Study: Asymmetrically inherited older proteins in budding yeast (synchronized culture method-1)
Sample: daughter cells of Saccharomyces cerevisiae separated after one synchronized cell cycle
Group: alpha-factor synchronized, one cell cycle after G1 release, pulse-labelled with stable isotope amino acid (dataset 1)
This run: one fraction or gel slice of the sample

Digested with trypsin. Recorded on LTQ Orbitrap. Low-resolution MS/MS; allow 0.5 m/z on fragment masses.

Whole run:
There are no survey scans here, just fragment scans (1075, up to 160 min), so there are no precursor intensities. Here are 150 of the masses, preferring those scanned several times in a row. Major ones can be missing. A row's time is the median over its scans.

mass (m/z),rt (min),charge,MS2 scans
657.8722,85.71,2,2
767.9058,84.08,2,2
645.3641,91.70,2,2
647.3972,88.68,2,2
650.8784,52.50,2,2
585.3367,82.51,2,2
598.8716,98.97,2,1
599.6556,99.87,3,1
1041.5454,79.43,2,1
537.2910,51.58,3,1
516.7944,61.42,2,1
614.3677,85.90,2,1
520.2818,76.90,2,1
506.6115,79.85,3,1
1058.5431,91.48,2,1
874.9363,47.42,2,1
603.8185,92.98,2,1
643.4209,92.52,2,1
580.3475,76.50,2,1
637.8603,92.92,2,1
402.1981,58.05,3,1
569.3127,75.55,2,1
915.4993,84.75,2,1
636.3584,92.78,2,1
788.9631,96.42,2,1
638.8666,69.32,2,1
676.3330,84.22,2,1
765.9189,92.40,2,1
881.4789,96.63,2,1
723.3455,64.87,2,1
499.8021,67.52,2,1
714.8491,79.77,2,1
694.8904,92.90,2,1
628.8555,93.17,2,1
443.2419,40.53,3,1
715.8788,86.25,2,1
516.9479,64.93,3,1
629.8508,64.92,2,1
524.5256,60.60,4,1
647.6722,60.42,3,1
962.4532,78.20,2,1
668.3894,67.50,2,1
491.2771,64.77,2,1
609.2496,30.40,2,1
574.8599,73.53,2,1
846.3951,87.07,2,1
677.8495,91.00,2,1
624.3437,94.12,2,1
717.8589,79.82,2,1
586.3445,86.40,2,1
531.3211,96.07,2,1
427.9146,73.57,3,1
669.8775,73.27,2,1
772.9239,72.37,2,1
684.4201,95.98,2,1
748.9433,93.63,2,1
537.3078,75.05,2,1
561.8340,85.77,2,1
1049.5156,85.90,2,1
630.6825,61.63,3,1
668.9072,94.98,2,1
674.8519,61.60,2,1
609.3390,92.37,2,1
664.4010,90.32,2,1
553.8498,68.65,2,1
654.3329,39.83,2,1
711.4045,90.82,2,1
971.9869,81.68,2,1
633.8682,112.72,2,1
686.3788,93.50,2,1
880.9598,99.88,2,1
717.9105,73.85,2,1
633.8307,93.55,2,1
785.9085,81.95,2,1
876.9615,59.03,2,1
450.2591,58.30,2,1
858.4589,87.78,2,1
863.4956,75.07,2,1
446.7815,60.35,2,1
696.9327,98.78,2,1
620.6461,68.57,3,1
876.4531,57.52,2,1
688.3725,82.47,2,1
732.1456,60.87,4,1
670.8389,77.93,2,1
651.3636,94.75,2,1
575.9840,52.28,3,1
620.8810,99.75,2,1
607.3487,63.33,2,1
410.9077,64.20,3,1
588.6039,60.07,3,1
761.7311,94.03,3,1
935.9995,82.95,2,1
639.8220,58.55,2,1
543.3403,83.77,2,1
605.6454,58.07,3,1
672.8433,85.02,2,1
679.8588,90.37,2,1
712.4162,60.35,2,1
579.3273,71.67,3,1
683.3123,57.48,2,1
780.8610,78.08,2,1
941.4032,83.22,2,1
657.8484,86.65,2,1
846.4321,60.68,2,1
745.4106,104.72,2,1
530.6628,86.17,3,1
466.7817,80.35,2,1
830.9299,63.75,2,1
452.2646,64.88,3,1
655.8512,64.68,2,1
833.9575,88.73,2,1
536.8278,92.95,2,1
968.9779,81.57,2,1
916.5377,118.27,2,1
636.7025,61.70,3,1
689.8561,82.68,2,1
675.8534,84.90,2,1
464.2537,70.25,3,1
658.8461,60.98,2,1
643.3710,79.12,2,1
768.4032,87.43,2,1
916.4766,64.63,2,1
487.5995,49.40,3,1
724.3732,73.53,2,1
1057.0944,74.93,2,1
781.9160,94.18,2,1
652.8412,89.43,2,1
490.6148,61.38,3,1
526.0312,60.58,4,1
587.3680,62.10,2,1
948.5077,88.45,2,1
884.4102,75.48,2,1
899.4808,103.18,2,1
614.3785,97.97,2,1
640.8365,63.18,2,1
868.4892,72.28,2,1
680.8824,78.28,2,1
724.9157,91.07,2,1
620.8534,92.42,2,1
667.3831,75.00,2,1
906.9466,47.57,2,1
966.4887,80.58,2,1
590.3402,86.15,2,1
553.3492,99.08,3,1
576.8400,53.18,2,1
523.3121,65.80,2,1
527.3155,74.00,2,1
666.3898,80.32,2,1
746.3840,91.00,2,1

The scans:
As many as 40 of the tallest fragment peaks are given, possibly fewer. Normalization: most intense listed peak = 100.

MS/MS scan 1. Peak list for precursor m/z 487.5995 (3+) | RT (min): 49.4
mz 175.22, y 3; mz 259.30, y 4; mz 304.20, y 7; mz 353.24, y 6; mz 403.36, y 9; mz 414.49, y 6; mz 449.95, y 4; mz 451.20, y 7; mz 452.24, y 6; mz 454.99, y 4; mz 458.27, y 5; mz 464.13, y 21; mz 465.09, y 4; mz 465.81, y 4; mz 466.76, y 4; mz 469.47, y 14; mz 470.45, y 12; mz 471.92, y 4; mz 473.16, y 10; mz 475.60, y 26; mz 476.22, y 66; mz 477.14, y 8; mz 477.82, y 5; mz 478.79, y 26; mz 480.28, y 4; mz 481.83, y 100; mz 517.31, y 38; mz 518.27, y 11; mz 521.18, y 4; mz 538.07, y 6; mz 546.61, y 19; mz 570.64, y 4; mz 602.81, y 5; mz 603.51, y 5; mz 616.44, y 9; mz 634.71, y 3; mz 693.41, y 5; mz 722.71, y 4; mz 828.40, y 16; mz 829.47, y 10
What it could be: {"QQIKPSYVNVER": "99%"}
Matched peaks: y1 (175.22) | y4²⁺ (259.30) | y2 (304.20) | b3-NH3 (353.24) | y3 (403.36) | b8²⁺ (473.16) | b4-H2O (480.28) | precursor-H2O³⁺ (481.83) | y4 (517.31) | y4 isotope (518.27) | y9²⁺ (546.61) | y10²⁺ (602.81) | y5 (616.44)

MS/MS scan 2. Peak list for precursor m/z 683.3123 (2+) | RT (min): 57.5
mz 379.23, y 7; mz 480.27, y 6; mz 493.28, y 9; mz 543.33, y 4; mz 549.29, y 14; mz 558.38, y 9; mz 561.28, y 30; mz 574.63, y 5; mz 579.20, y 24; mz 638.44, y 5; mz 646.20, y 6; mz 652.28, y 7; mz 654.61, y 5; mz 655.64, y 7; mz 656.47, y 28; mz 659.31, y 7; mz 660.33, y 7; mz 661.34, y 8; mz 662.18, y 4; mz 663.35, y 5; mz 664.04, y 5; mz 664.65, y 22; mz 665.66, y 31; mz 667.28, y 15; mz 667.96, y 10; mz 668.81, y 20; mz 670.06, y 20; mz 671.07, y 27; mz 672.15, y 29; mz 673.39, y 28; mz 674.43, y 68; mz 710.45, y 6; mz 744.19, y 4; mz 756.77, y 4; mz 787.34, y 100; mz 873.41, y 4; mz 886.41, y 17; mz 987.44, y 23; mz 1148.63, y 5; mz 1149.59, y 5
What it could be: {"YSQTVMYNTMK": "99%"}
Matched peaks: b4 (480.27) | y4 (493.28) | y9-H2O²⁺ (549.29) | y9²⁺ (558.38) | b5-H2O (561.28) | b5 (579.20) | y5-H2O (638.44) | y5 (656.47) | precursor-H2O²⁺ (674.43) | b6 (710.45) | y6 (787.34) | b7 (873.41) | y7 (886.41) | y8 or b8 (987.44)

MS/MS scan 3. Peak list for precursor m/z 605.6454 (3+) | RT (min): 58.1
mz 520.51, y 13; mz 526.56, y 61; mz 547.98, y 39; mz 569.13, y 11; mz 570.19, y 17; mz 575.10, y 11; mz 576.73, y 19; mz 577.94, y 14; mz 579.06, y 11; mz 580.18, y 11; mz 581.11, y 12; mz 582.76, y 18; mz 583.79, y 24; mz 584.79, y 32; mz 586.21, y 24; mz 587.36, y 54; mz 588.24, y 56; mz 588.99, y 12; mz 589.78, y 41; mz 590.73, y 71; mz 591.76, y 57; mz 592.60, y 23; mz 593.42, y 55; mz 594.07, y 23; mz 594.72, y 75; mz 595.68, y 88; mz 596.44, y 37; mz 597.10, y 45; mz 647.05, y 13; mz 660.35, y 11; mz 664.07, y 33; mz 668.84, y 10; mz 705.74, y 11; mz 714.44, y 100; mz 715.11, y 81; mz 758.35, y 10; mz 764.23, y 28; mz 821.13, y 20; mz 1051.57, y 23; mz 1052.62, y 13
What it could be: {"SSNVTFKPPVTHDMVR": "99%"}
Matched peaks: b10-H2O²⁺ or y4 (520.51) | y9²⁺ (526.56) | y14³⁺ or b15³⁺ (547.98) | y15³⁺ (576.73) | b11²⁺ (580.18) | y10²⁺ (590.73) | y11²⁺ (664.07) | y12²⁺ (714.44) | y6 (758.35) | y13²⁺ or b7 (764.23) | y14²⁺ or b15²⁺ (821.13) | y9 (1051.57) | y9 isotope (1052.62)

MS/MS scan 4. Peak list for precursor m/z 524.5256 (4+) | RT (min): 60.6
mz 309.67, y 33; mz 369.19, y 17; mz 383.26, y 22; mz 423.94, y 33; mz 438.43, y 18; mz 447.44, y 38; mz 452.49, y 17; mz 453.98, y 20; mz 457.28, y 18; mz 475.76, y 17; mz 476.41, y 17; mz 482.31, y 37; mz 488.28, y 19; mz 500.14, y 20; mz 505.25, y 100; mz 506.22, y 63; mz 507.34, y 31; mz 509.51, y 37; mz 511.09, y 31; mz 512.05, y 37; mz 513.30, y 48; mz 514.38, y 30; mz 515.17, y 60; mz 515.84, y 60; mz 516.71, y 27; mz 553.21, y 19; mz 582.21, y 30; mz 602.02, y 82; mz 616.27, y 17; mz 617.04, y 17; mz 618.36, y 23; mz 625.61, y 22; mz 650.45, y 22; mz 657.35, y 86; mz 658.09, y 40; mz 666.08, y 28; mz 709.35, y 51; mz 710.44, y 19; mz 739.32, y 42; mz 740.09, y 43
What it could be: {"NRPHLFQGVISHGVYQDK": "99%"}
Matched peaks: b5²⁺ (309.67) | b6²⁺ (383.26) | b7²⁺ (447.44) | b8²⁺ (475.76) | b4-NH3 (488.28) | b4 (505.25) | y4 (553.21) | b10²⁺ (582.21) | y11²⁺ (602.02) | b5 (618.36) | b11²⁺ (625.61) | y12²⁺ (666.08) | y6 (709.35) | y6 isotope (710.44) | y13²⁺ (739.32)

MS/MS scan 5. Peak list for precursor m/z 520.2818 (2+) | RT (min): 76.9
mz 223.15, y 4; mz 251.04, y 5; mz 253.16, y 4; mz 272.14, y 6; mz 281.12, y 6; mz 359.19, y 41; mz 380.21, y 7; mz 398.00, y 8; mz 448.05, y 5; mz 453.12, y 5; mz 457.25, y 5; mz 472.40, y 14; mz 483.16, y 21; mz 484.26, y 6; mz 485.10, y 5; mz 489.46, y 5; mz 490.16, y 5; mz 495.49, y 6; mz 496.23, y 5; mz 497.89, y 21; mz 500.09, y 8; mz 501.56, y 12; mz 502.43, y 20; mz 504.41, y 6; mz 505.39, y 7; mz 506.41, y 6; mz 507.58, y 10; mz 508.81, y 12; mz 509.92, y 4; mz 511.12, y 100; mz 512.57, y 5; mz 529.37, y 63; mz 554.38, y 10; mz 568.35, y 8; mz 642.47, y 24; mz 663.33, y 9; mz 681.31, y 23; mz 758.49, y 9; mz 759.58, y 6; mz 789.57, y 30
What it could be: {"YSFIGISPR": "99%"}
Matched peaks: a2 (223.15) | b2 (251.04) | y2 (272.14) | y3 (359.19) | b3-H2O (380.21) | b3 (398.00) | y4 (472.40) | y5 (529.37) | b5 (568.35) | y6 (642.47) | b6-H2O (663.33) | b6 (681.31) | y7 (789.57)

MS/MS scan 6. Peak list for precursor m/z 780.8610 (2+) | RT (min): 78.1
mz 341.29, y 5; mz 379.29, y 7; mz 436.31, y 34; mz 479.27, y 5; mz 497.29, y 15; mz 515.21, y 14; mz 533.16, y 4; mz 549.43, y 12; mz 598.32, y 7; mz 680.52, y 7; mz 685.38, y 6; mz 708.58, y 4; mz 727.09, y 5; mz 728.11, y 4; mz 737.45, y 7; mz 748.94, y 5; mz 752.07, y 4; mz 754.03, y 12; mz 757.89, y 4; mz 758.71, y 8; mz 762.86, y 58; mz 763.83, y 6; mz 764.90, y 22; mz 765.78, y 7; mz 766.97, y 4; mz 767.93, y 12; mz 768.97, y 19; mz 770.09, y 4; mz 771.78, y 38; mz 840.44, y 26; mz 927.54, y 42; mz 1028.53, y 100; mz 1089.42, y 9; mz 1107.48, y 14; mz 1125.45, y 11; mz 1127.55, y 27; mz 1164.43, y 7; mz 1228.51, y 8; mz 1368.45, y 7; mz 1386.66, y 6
What it could be: {"TGSSTVTSC[Carbamidomethyl]MLGGFR": "99%"}
Matched peaks: y3 (379.29) | y4 (436.31) | b6-H2O or y9²⁺ (515.21) | y5 (549.43) | y6 (680.52) | precursor-H2O²⁺ (771.78) | y7 (840.44) | y8 (927.54) | y9 (1028.53) | b11-H2O (1107.48) | b11 (1125.45) | y10 (1127.55) | b12-H2O (1164.43) | y11 (1228.51) | b14 (1386.66)

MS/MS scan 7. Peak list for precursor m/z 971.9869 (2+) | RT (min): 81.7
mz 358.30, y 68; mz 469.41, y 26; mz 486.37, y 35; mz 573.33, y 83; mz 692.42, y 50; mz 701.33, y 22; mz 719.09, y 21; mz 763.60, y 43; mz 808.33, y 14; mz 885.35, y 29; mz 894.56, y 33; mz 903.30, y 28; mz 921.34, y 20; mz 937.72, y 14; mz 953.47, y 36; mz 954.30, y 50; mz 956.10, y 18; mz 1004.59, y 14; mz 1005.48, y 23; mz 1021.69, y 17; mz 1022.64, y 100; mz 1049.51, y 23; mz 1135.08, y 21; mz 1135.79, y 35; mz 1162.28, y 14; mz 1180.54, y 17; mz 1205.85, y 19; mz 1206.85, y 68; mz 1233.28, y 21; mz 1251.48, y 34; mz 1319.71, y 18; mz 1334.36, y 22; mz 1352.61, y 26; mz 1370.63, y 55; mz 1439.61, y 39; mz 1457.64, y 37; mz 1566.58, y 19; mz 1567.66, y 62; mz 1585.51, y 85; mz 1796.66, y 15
What it could be: {"TTSSC[Carbamidomethyl]SIAIQMALSQPNK[Label:13C(6)]": "90%"}
Matched peaks: y6 (692.42) | y7 (763.60) | b8 (808.33) | y8 (894.56) | b9 (921.34) | y9-H2O (1004.59) | y9-NH3 (1005.48) | y9 (1022.64) | b10 (1049.51) | y10 (1135.79) | b11 (1180.54) | y11 (1206.85) | b12 (1251.48) | y12 (1319.71)

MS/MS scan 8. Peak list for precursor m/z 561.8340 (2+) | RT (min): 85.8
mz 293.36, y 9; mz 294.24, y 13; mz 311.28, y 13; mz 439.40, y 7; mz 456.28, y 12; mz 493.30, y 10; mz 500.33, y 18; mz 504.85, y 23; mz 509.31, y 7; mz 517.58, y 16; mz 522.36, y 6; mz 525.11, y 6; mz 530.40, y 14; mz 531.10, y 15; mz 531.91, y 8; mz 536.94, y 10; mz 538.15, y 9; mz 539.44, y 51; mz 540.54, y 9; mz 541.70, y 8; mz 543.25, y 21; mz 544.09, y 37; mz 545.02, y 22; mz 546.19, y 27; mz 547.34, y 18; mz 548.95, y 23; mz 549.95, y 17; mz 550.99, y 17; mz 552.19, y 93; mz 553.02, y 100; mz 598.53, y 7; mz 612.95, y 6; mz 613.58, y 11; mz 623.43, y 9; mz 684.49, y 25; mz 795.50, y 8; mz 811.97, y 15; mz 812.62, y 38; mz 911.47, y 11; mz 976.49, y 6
What it could be: {"NPVQAISLFK[Label:13C(6)]": "99%"}
Matched peaks: b3-H2O (293.36) | b3-NH3 (294.24) | b3 (311.28) | b4 (439.40) | y8²⁺ (456.28) | b5-NH3 (493.30) | y4 (500.33) | y9²⁺ (504.85) | precursor-H2O²⁺ (553.02) | y5 (613.58) | b6 (623.43) | y6 (684.49) | y7 (812.62) | y8 (911.47)

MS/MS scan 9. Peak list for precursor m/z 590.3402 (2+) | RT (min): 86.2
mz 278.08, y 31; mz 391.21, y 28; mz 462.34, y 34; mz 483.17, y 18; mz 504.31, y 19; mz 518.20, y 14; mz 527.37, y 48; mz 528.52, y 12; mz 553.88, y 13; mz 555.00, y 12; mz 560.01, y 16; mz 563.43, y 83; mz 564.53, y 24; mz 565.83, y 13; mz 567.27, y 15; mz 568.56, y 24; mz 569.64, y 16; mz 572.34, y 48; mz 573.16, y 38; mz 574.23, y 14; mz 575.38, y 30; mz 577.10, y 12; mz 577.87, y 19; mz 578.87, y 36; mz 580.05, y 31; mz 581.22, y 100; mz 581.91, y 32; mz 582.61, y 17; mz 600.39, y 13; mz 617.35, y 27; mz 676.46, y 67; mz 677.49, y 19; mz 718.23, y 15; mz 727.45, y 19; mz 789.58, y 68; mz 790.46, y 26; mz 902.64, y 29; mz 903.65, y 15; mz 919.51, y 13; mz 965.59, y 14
What it could be: {"YNILLTSISR": "99%"}
Matched peaks: b2 (278.08) | b3 (391.21) | y4 (462.34) | b4 (504.31) | y5 (563.43) | y5 isotope (564.53) | precursor-H2O²⁺ (581.22) | b5-NH3 (600.39) | b5 (617.35) | y6 (676.46) | y6 isotope (677.49) | y7 (789.58) | y7 isotope (790.46) | y8 (902.64) | y8 isotope (903.65)

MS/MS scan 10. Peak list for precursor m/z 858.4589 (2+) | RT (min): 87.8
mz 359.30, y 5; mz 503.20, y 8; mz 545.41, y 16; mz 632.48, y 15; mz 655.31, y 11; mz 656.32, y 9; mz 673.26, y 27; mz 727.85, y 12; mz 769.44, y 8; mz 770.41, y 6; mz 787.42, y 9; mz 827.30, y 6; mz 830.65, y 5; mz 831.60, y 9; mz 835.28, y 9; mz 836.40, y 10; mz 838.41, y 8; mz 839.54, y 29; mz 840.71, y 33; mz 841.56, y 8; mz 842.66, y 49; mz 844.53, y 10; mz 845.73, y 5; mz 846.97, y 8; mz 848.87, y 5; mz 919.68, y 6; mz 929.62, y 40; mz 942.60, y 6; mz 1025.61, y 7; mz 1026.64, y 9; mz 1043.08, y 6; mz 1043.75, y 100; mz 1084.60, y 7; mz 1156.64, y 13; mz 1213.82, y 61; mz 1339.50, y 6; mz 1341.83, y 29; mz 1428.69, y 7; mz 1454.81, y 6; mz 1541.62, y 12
What it could be: {"TC[Carbamidomethyl]IQGINSPLSSVALR": "99%"}
Matched peaks: y3 (359.30) | b4 (503.20) | y5 (545.41) | y6 (632.48) | b6-H2O (655.31) | b6 (673.26) | y14²⁺ (727.85) | b7-H2O (769.44) | b7 (787.42) | y8 (842.66) | y9 (929.62) | y10-H2O (1025.61) | y10-NH3 (1026.64) | y10 (1043.75) | b10 (1084.60) | y11 (1156.64) | y12 (1213.82) | y13 (1341.83) | b14 (1428.69) | y14 (1454.81)

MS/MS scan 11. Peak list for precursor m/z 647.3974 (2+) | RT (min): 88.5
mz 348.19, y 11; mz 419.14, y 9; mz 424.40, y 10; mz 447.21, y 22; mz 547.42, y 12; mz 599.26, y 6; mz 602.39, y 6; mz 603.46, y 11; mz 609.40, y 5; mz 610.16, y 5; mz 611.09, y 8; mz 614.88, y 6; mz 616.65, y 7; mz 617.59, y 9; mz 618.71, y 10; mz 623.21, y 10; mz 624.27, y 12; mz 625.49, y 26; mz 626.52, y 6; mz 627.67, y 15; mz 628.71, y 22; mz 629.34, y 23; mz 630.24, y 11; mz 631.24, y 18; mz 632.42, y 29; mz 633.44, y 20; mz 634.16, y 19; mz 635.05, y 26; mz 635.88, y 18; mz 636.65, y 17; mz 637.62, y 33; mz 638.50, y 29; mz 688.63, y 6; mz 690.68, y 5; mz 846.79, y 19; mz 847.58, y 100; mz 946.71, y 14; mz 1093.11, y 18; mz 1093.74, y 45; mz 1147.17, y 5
What it could be: {"TVFVPLTVGGGIK[Label:13C(6)]": "70%"}
Matched peaks: b3 (348.19) | y9²⁺ (424.40) | b4 (447.21) | y11²⁺ (547.42) | y7 (637.62) | y9 (847.58) | y10 (946.71) | y11 (1093.74)

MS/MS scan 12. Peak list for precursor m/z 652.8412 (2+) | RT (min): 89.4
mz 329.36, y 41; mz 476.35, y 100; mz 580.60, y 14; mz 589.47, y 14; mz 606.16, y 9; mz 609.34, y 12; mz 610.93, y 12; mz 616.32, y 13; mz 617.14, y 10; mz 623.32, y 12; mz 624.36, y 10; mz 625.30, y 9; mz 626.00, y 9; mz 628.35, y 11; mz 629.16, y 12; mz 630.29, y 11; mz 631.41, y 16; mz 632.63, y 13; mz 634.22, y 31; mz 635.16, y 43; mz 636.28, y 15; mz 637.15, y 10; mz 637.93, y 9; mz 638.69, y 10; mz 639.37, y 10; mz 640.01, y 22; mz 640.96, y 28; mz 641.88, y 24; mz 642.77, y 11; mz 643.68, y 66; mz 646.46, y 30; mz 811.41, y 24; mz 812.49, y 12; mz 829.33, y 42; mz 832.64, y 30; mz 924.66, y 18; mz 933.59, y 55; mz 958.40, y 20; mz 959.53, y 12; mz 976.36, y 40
What it could be: {"SNAVTWGIFPGR": "99%"}
Matched peaks: y3 (329.36) | y4 (476.35) | y5 (589.47) | y11²⁺ (609.34) | precursor-H2O²⁺ (643.68) | y6 (646.46) | b8-H2O (811.41) | b8 (829.33) | y7 (832.64) | y8 (933.59) | b9 (976.36)

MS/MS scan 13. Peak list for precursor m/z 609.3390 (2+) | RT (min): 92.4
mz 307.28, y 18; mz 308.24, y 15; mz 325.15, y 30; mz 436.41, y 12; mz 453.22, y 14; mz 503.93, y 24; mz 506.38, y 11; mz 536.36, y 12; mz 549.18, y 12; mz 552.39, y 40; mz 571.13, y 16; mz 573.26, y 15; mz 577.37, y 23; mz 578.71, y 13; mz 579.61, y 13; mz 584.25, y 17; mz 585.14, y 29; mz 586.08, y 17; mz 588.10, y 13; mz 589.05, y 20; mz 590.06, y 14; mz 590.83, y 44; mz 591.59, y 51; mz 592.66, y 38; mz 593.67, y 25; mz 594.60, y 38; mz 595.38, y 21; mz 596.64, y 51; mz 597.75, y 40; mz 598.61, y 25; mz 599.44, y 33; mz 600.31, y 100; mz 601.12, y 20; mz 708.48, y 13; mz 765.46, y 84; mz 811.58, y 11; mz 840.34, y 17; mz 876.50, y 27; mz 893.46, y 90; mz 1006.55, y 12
What it could be: {"NPIQGMAVIFK": "99%"}
Matched peaks: b3-H2O (307.28) | b3 (325.15) | b4 (453.22) | y9²⁺ (503.93) | y4 (506.38) | y10²⁺ (552.39) | y5 (577.37) | precursor-H2O²⁺ (600.31) | y6 (708.48) | y7 (765.46) | b8 (811.58) | y8-NH3 (876.50) | y8 (893.46) | y9 (1006.55)

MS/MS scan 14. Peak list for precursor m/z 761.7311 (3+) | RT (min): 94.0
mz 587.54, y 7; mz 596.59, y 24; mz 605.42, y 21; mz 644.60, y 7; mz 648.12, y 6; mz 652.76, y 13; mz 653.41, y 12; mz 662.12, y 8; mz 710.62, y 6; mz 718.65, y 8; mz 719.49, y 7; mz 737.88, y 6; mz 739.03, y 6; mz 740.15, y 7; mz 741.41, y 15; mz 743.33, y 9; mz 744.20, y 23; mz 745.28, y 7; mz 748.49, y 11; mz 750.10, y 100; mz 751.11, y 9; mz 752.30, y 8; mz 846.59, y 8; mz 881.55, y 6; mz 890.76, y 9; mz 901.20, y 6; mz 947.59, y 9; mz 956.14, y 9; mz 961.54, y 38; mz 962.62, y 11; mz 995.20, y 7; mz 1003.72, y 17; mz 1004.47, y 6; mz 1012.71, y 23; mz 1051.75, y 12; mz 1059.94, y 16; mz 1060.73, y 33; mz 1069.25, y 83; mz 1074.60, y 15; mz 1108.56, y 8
What it could be: {"IITHPNFNGNTLDNDIMLIK": "90%"}
Matched peaks: b11²⁺ (605.42) | y17³⁺ or b12-H2O²⁺ (652.76) | b12²⁺ (662.12) | y7 (846.59) | b16-H2O²⁺ (881.55) | b16²⁺ (890.76) | b17²⁺ (956.14) | y8 (961.54) | y8 isotope (962.62) | b18-H2O²⁺ (1003.72) | b18²⁺ (1012.71) | b19²⁺ (1069.25) | y9 (1074.60) | b10 (1108.56)

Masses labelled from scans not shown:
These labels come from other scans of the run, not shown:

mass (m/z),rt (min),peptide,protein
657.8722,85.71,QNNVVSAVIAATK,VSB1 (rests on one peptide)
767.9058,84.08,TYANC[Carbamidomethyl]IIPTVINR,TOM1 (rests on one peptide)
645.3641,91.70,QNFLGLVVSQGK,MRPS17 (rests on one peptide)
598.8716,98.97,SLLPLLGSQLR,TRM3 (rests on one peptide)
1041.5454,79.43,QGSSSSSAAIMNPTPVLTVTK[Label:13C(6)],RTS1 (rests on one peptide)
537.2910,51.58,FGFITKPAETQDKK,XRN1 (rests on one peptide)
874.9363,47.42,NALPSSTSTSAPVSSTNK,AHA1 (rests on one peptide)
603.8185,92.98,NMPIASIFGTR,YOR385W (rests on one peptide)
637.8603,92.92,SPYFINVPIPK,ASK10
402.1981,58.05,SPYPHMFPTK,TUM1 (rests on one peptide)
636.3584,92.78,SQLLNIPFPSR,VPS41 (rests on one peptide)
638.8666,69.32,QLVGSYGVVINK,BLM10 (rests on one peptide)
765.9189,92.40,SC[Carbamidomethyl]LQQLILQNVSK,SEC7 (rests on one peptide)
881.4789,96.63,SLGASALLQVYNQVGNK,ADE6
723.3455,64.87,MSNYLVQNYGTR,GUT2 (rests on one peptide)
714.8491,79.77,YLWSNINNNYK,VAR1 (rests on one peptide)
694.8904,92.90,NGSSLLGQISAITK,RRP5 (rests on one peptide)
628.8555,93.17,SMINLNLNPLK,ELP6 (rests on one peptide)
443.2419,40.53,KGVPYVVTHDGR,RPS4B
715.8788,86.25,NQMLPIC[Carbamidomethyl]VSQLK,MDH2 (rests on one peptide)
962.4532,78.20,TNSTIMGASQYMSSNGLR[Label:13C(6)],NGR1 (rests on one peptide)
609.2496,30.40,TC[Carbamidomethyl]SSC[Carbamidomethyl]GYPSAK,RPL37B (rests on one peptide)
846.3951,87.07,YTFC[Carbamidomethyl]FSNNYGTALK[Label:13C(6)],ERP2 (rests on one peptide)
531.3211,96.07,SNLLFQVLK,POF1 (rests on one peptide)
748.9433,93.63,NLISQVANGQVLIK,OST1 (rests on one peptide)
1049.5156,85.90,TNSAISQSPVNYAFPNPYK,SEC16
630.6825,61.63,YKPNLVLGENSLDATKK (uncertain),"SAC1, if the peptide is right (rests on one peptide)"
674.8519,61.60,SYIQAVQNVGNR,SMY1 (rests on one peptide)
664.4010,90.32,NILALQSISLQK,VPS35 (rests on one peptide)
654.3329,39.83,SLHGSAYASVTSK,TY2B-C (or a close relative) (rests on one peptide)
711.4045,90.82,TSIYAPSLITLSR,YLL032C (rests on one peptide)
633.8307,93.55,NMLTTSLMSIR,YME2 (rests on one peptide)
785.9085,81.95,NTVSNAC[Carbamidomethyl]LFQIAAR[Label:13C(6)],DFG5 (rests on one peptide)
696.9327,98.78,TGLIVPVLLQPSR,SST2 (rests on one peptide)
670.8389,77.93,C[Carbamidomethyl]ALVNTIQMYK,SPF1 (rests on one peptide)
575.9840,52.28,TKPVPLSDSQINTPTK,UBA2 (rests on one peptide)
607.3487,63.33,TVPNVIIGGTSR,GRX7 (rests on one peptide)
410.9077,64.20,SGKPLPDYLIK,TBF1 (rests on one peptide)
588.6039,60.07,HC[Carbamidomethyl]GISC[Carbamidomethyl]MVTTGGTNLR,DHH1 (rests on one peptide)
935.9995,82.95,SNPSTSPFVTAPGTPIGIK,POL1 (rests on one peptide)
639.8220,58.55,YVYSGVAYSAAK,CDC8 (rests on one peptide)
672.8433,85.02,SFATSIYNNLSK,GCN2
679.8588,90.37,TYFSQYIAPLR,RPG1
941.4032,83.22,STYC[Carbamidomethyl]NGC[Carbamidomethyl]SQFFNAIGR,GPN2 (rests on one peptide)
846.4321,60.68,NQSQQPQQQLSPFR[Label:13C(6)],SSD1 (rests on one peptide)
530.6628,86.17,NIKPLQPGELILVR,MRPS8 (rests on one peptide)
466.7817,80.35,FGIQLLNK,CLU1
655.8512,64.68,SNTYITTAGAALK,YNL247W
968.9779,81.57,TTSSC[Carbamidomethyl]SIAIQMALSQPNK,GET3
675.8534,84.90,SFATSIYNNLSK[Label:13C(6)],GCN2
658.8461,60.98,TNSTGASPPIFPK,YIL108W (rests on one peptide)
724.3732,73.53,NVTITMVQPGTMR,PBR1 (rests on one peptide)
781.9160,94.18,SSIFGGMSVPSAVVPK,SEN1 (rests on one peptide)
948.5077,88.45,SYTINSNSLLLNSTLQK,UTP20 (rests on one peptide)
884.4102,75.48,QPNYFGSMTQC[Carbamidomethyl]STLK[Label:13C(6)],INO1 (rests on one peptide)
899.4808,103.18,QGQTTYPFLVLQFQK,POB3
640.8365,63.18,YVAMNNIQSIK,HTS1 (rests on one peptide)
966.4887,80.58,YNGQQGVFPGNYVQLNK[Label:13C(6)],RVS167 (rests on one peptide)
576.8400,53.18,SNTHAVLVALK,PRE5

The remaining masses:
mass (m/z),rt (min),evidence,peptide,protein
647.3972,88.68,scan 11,TVFVPLTVGGGIK[Label:13C(6)] (uncertain),"HIS7, if the peptide is right"
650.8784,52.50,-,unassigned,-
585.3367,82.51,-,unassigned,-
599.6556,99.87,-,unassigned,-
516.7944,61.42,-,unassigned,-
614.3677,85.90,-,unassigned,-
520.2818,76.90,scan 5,YSFIGISPR,TRP2
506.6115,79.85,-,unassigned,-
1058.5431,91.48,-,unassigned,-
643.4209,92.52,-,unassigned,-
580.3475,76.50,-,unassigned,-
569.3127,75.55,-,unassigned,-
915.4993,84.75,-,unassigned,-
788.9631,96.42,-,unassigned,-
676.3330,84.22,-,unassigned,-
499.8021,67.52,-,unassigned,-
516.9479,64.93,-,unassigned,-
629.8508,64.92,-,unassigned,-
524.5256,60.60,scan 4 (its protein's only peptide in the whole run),NRPHLFQGVISHGVYQDK,PAN5 (rests on one peptide)
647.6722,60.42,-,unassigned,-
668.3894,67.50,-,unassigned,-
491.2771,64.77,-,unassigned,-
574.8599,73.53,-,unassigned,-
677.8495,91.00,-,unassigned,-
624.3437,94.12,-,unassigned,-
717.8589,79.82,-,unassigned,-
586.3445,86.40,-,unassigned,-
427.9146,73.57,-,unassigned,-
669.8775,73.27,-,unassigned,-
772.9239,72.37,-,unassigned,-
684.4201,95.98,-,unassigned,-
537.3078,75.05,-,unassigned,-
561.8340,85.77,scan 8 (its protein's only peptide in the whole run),NPVQAISLFK[Label:13C(6)],COX15 (rests on one peptide)
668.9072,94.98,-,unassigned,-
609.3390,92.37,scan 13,NPIQGMAVIFK,OAC1
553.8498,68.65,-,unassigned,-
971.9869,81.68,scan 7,TTSSC[Carbamidomethyl]SIAIQMALSQPNK[Label:13C(6)],GET3
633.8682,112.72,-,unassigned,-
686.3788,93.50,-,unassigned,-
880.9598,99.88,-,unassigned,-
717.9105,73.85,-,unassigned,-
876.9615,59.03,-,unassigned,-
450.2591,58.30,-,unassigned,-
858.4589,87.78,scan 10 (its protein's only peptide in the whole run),TC[Carbamidomethyl]IQGINSPLSSVALR,NUP192 (rests on one peptide)
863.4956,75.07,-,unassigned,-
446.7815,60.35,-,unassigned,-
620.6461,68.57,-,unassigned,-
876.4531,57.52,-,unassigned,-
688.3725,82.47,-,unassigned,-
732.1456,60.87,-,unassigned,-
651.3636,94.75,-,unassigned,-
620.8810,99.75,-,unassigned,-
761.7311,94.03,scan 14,IITHPNFNGNTLDNDIMLIK,"Trypsin (P00761) of Sus scrofa, a contaminant"
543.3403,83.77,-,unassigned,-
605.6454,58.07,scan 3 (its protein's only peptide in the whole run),SSNVTFKPPVTHDMVR,CHO2 (rests on one peptide)
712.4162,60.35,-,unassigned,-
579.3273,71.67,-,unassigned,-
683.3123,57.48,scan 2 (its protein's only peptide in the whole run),YSQTVMYNTMK,UGO1 (rests on one peptide)
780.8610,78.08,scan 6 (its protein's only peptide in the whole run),TGSSTVTSC[Carbamidomethyl]MLGGFR,FOL2 (rests on one peptide)
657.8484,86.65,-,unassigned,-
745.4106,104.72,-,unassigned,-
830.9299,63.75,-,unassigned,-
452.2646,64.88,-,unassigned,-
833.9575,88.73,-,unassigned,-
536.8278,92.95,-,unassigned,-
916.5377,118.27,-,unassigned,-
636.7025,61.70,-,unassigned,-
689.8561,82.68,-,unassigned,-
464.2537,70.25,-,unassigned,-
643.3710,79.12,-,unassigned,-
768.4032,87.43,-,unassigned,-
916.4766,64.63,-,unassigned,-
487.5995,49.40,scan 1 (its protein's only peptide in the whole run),QQIKPSYVNVER,LSM12 (rests on one peptide)
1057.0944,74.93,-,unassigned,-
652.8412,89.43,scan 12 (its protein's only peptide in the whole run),SNAVTWGIFPGR,MET13 (rests on one peptide)
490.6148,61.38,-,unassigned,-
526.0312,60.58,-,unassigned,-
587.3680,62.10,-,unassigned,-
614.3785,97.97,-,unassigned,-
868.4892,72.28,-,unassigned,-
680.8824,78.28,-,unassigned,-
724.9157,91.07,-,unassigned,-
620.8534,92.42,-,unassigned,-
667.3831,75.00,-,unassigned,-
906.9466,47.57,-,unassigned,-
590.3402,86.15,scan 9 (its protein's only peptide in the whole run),YNILLTSISR,SRP68 (rests on one peptide)
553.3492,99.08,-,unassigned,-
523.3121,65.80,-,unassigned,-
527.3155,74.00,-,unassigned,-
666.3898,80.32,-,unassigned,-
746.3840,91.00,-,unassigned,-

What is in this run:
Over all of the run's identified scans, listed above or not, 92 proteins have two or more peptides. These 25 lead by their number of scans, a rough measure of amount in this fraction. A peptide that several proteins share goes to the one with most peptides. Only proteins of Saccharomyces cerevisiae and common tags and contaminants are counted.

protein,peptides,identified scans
"Pyruvate decarboxylase isozyme 1 (PDC1, P06169)",4,40
"Fatty acid synthase subunit beta (FAS1, P07149)",6,10
"Fructose-bisphosphate aldolase (FBA1, P14540)",2,9
"Non-selective voltage-gated ion channel 1 (POR1, P04840)",4,6
"Polyadenylate-binding protein, cytoplasmic and nuclear (PAB1, P04147)",3,6
"Pentafunctional AROM polypeptide (ARO1, P08566)",5,5
"Cell division control protein 48 (CDC48, P25694)",4,5
"Elongation factor 3A (YEF3, P16521)",2,5
"Tryptophan synthase (TRP5, P00931)",4,4
"Keratin, type II cytoskeletal 1 (KRT1, P04264, Homo sapiens), a common contaminant",4,4
"Large ribosomal subunit protein uL4A (RPL4A, P10664)",3,4
"Transposon Ty1-GR1 Gag-Pol polyprotein (TY1B-GR1, Q12141) (or a close relative)",3,4
"Cysteine--tRNA ligase (YNL247W, P53852)",3,4
"Trypsin (P00761, Sus scrofa), a common contaminant",3,4
"Imidazole glycerol phosphate synthase hisHF (HIS7, P33734)",2,4
"Pyruvate kinase 1 (CDC19, P00549)",2,4
"Glyceraldehyde-3-phosphate dehydrogenase 3 (TDH3, P00359) (or a close relative)",2,4
"EH domain-containing and endocytosis protein 1 (EDE1, P34216)",3,3
"DNA-directed RNA polymerase II subunit RPB2 (RPB2, P08518)",3,3
"Protein transport protein SEC23 (SEC23, P15303)",3,3
"C-1-tetrahydrofolate synthase, cytoplasmic (ADE3, P07245)",3,3
"Nucleoporin NUP2 (NUP2, P32499)",3,3
"Magnesium-activated aldehyde dehydrogenase, cytosolic (ALD6, P54115)",3,3
"Protein SCP160 (SCP160, P06105)",3,3
"Eukaryotic translation initiation factor 3 subunit A (RPG1, P38249)",2,3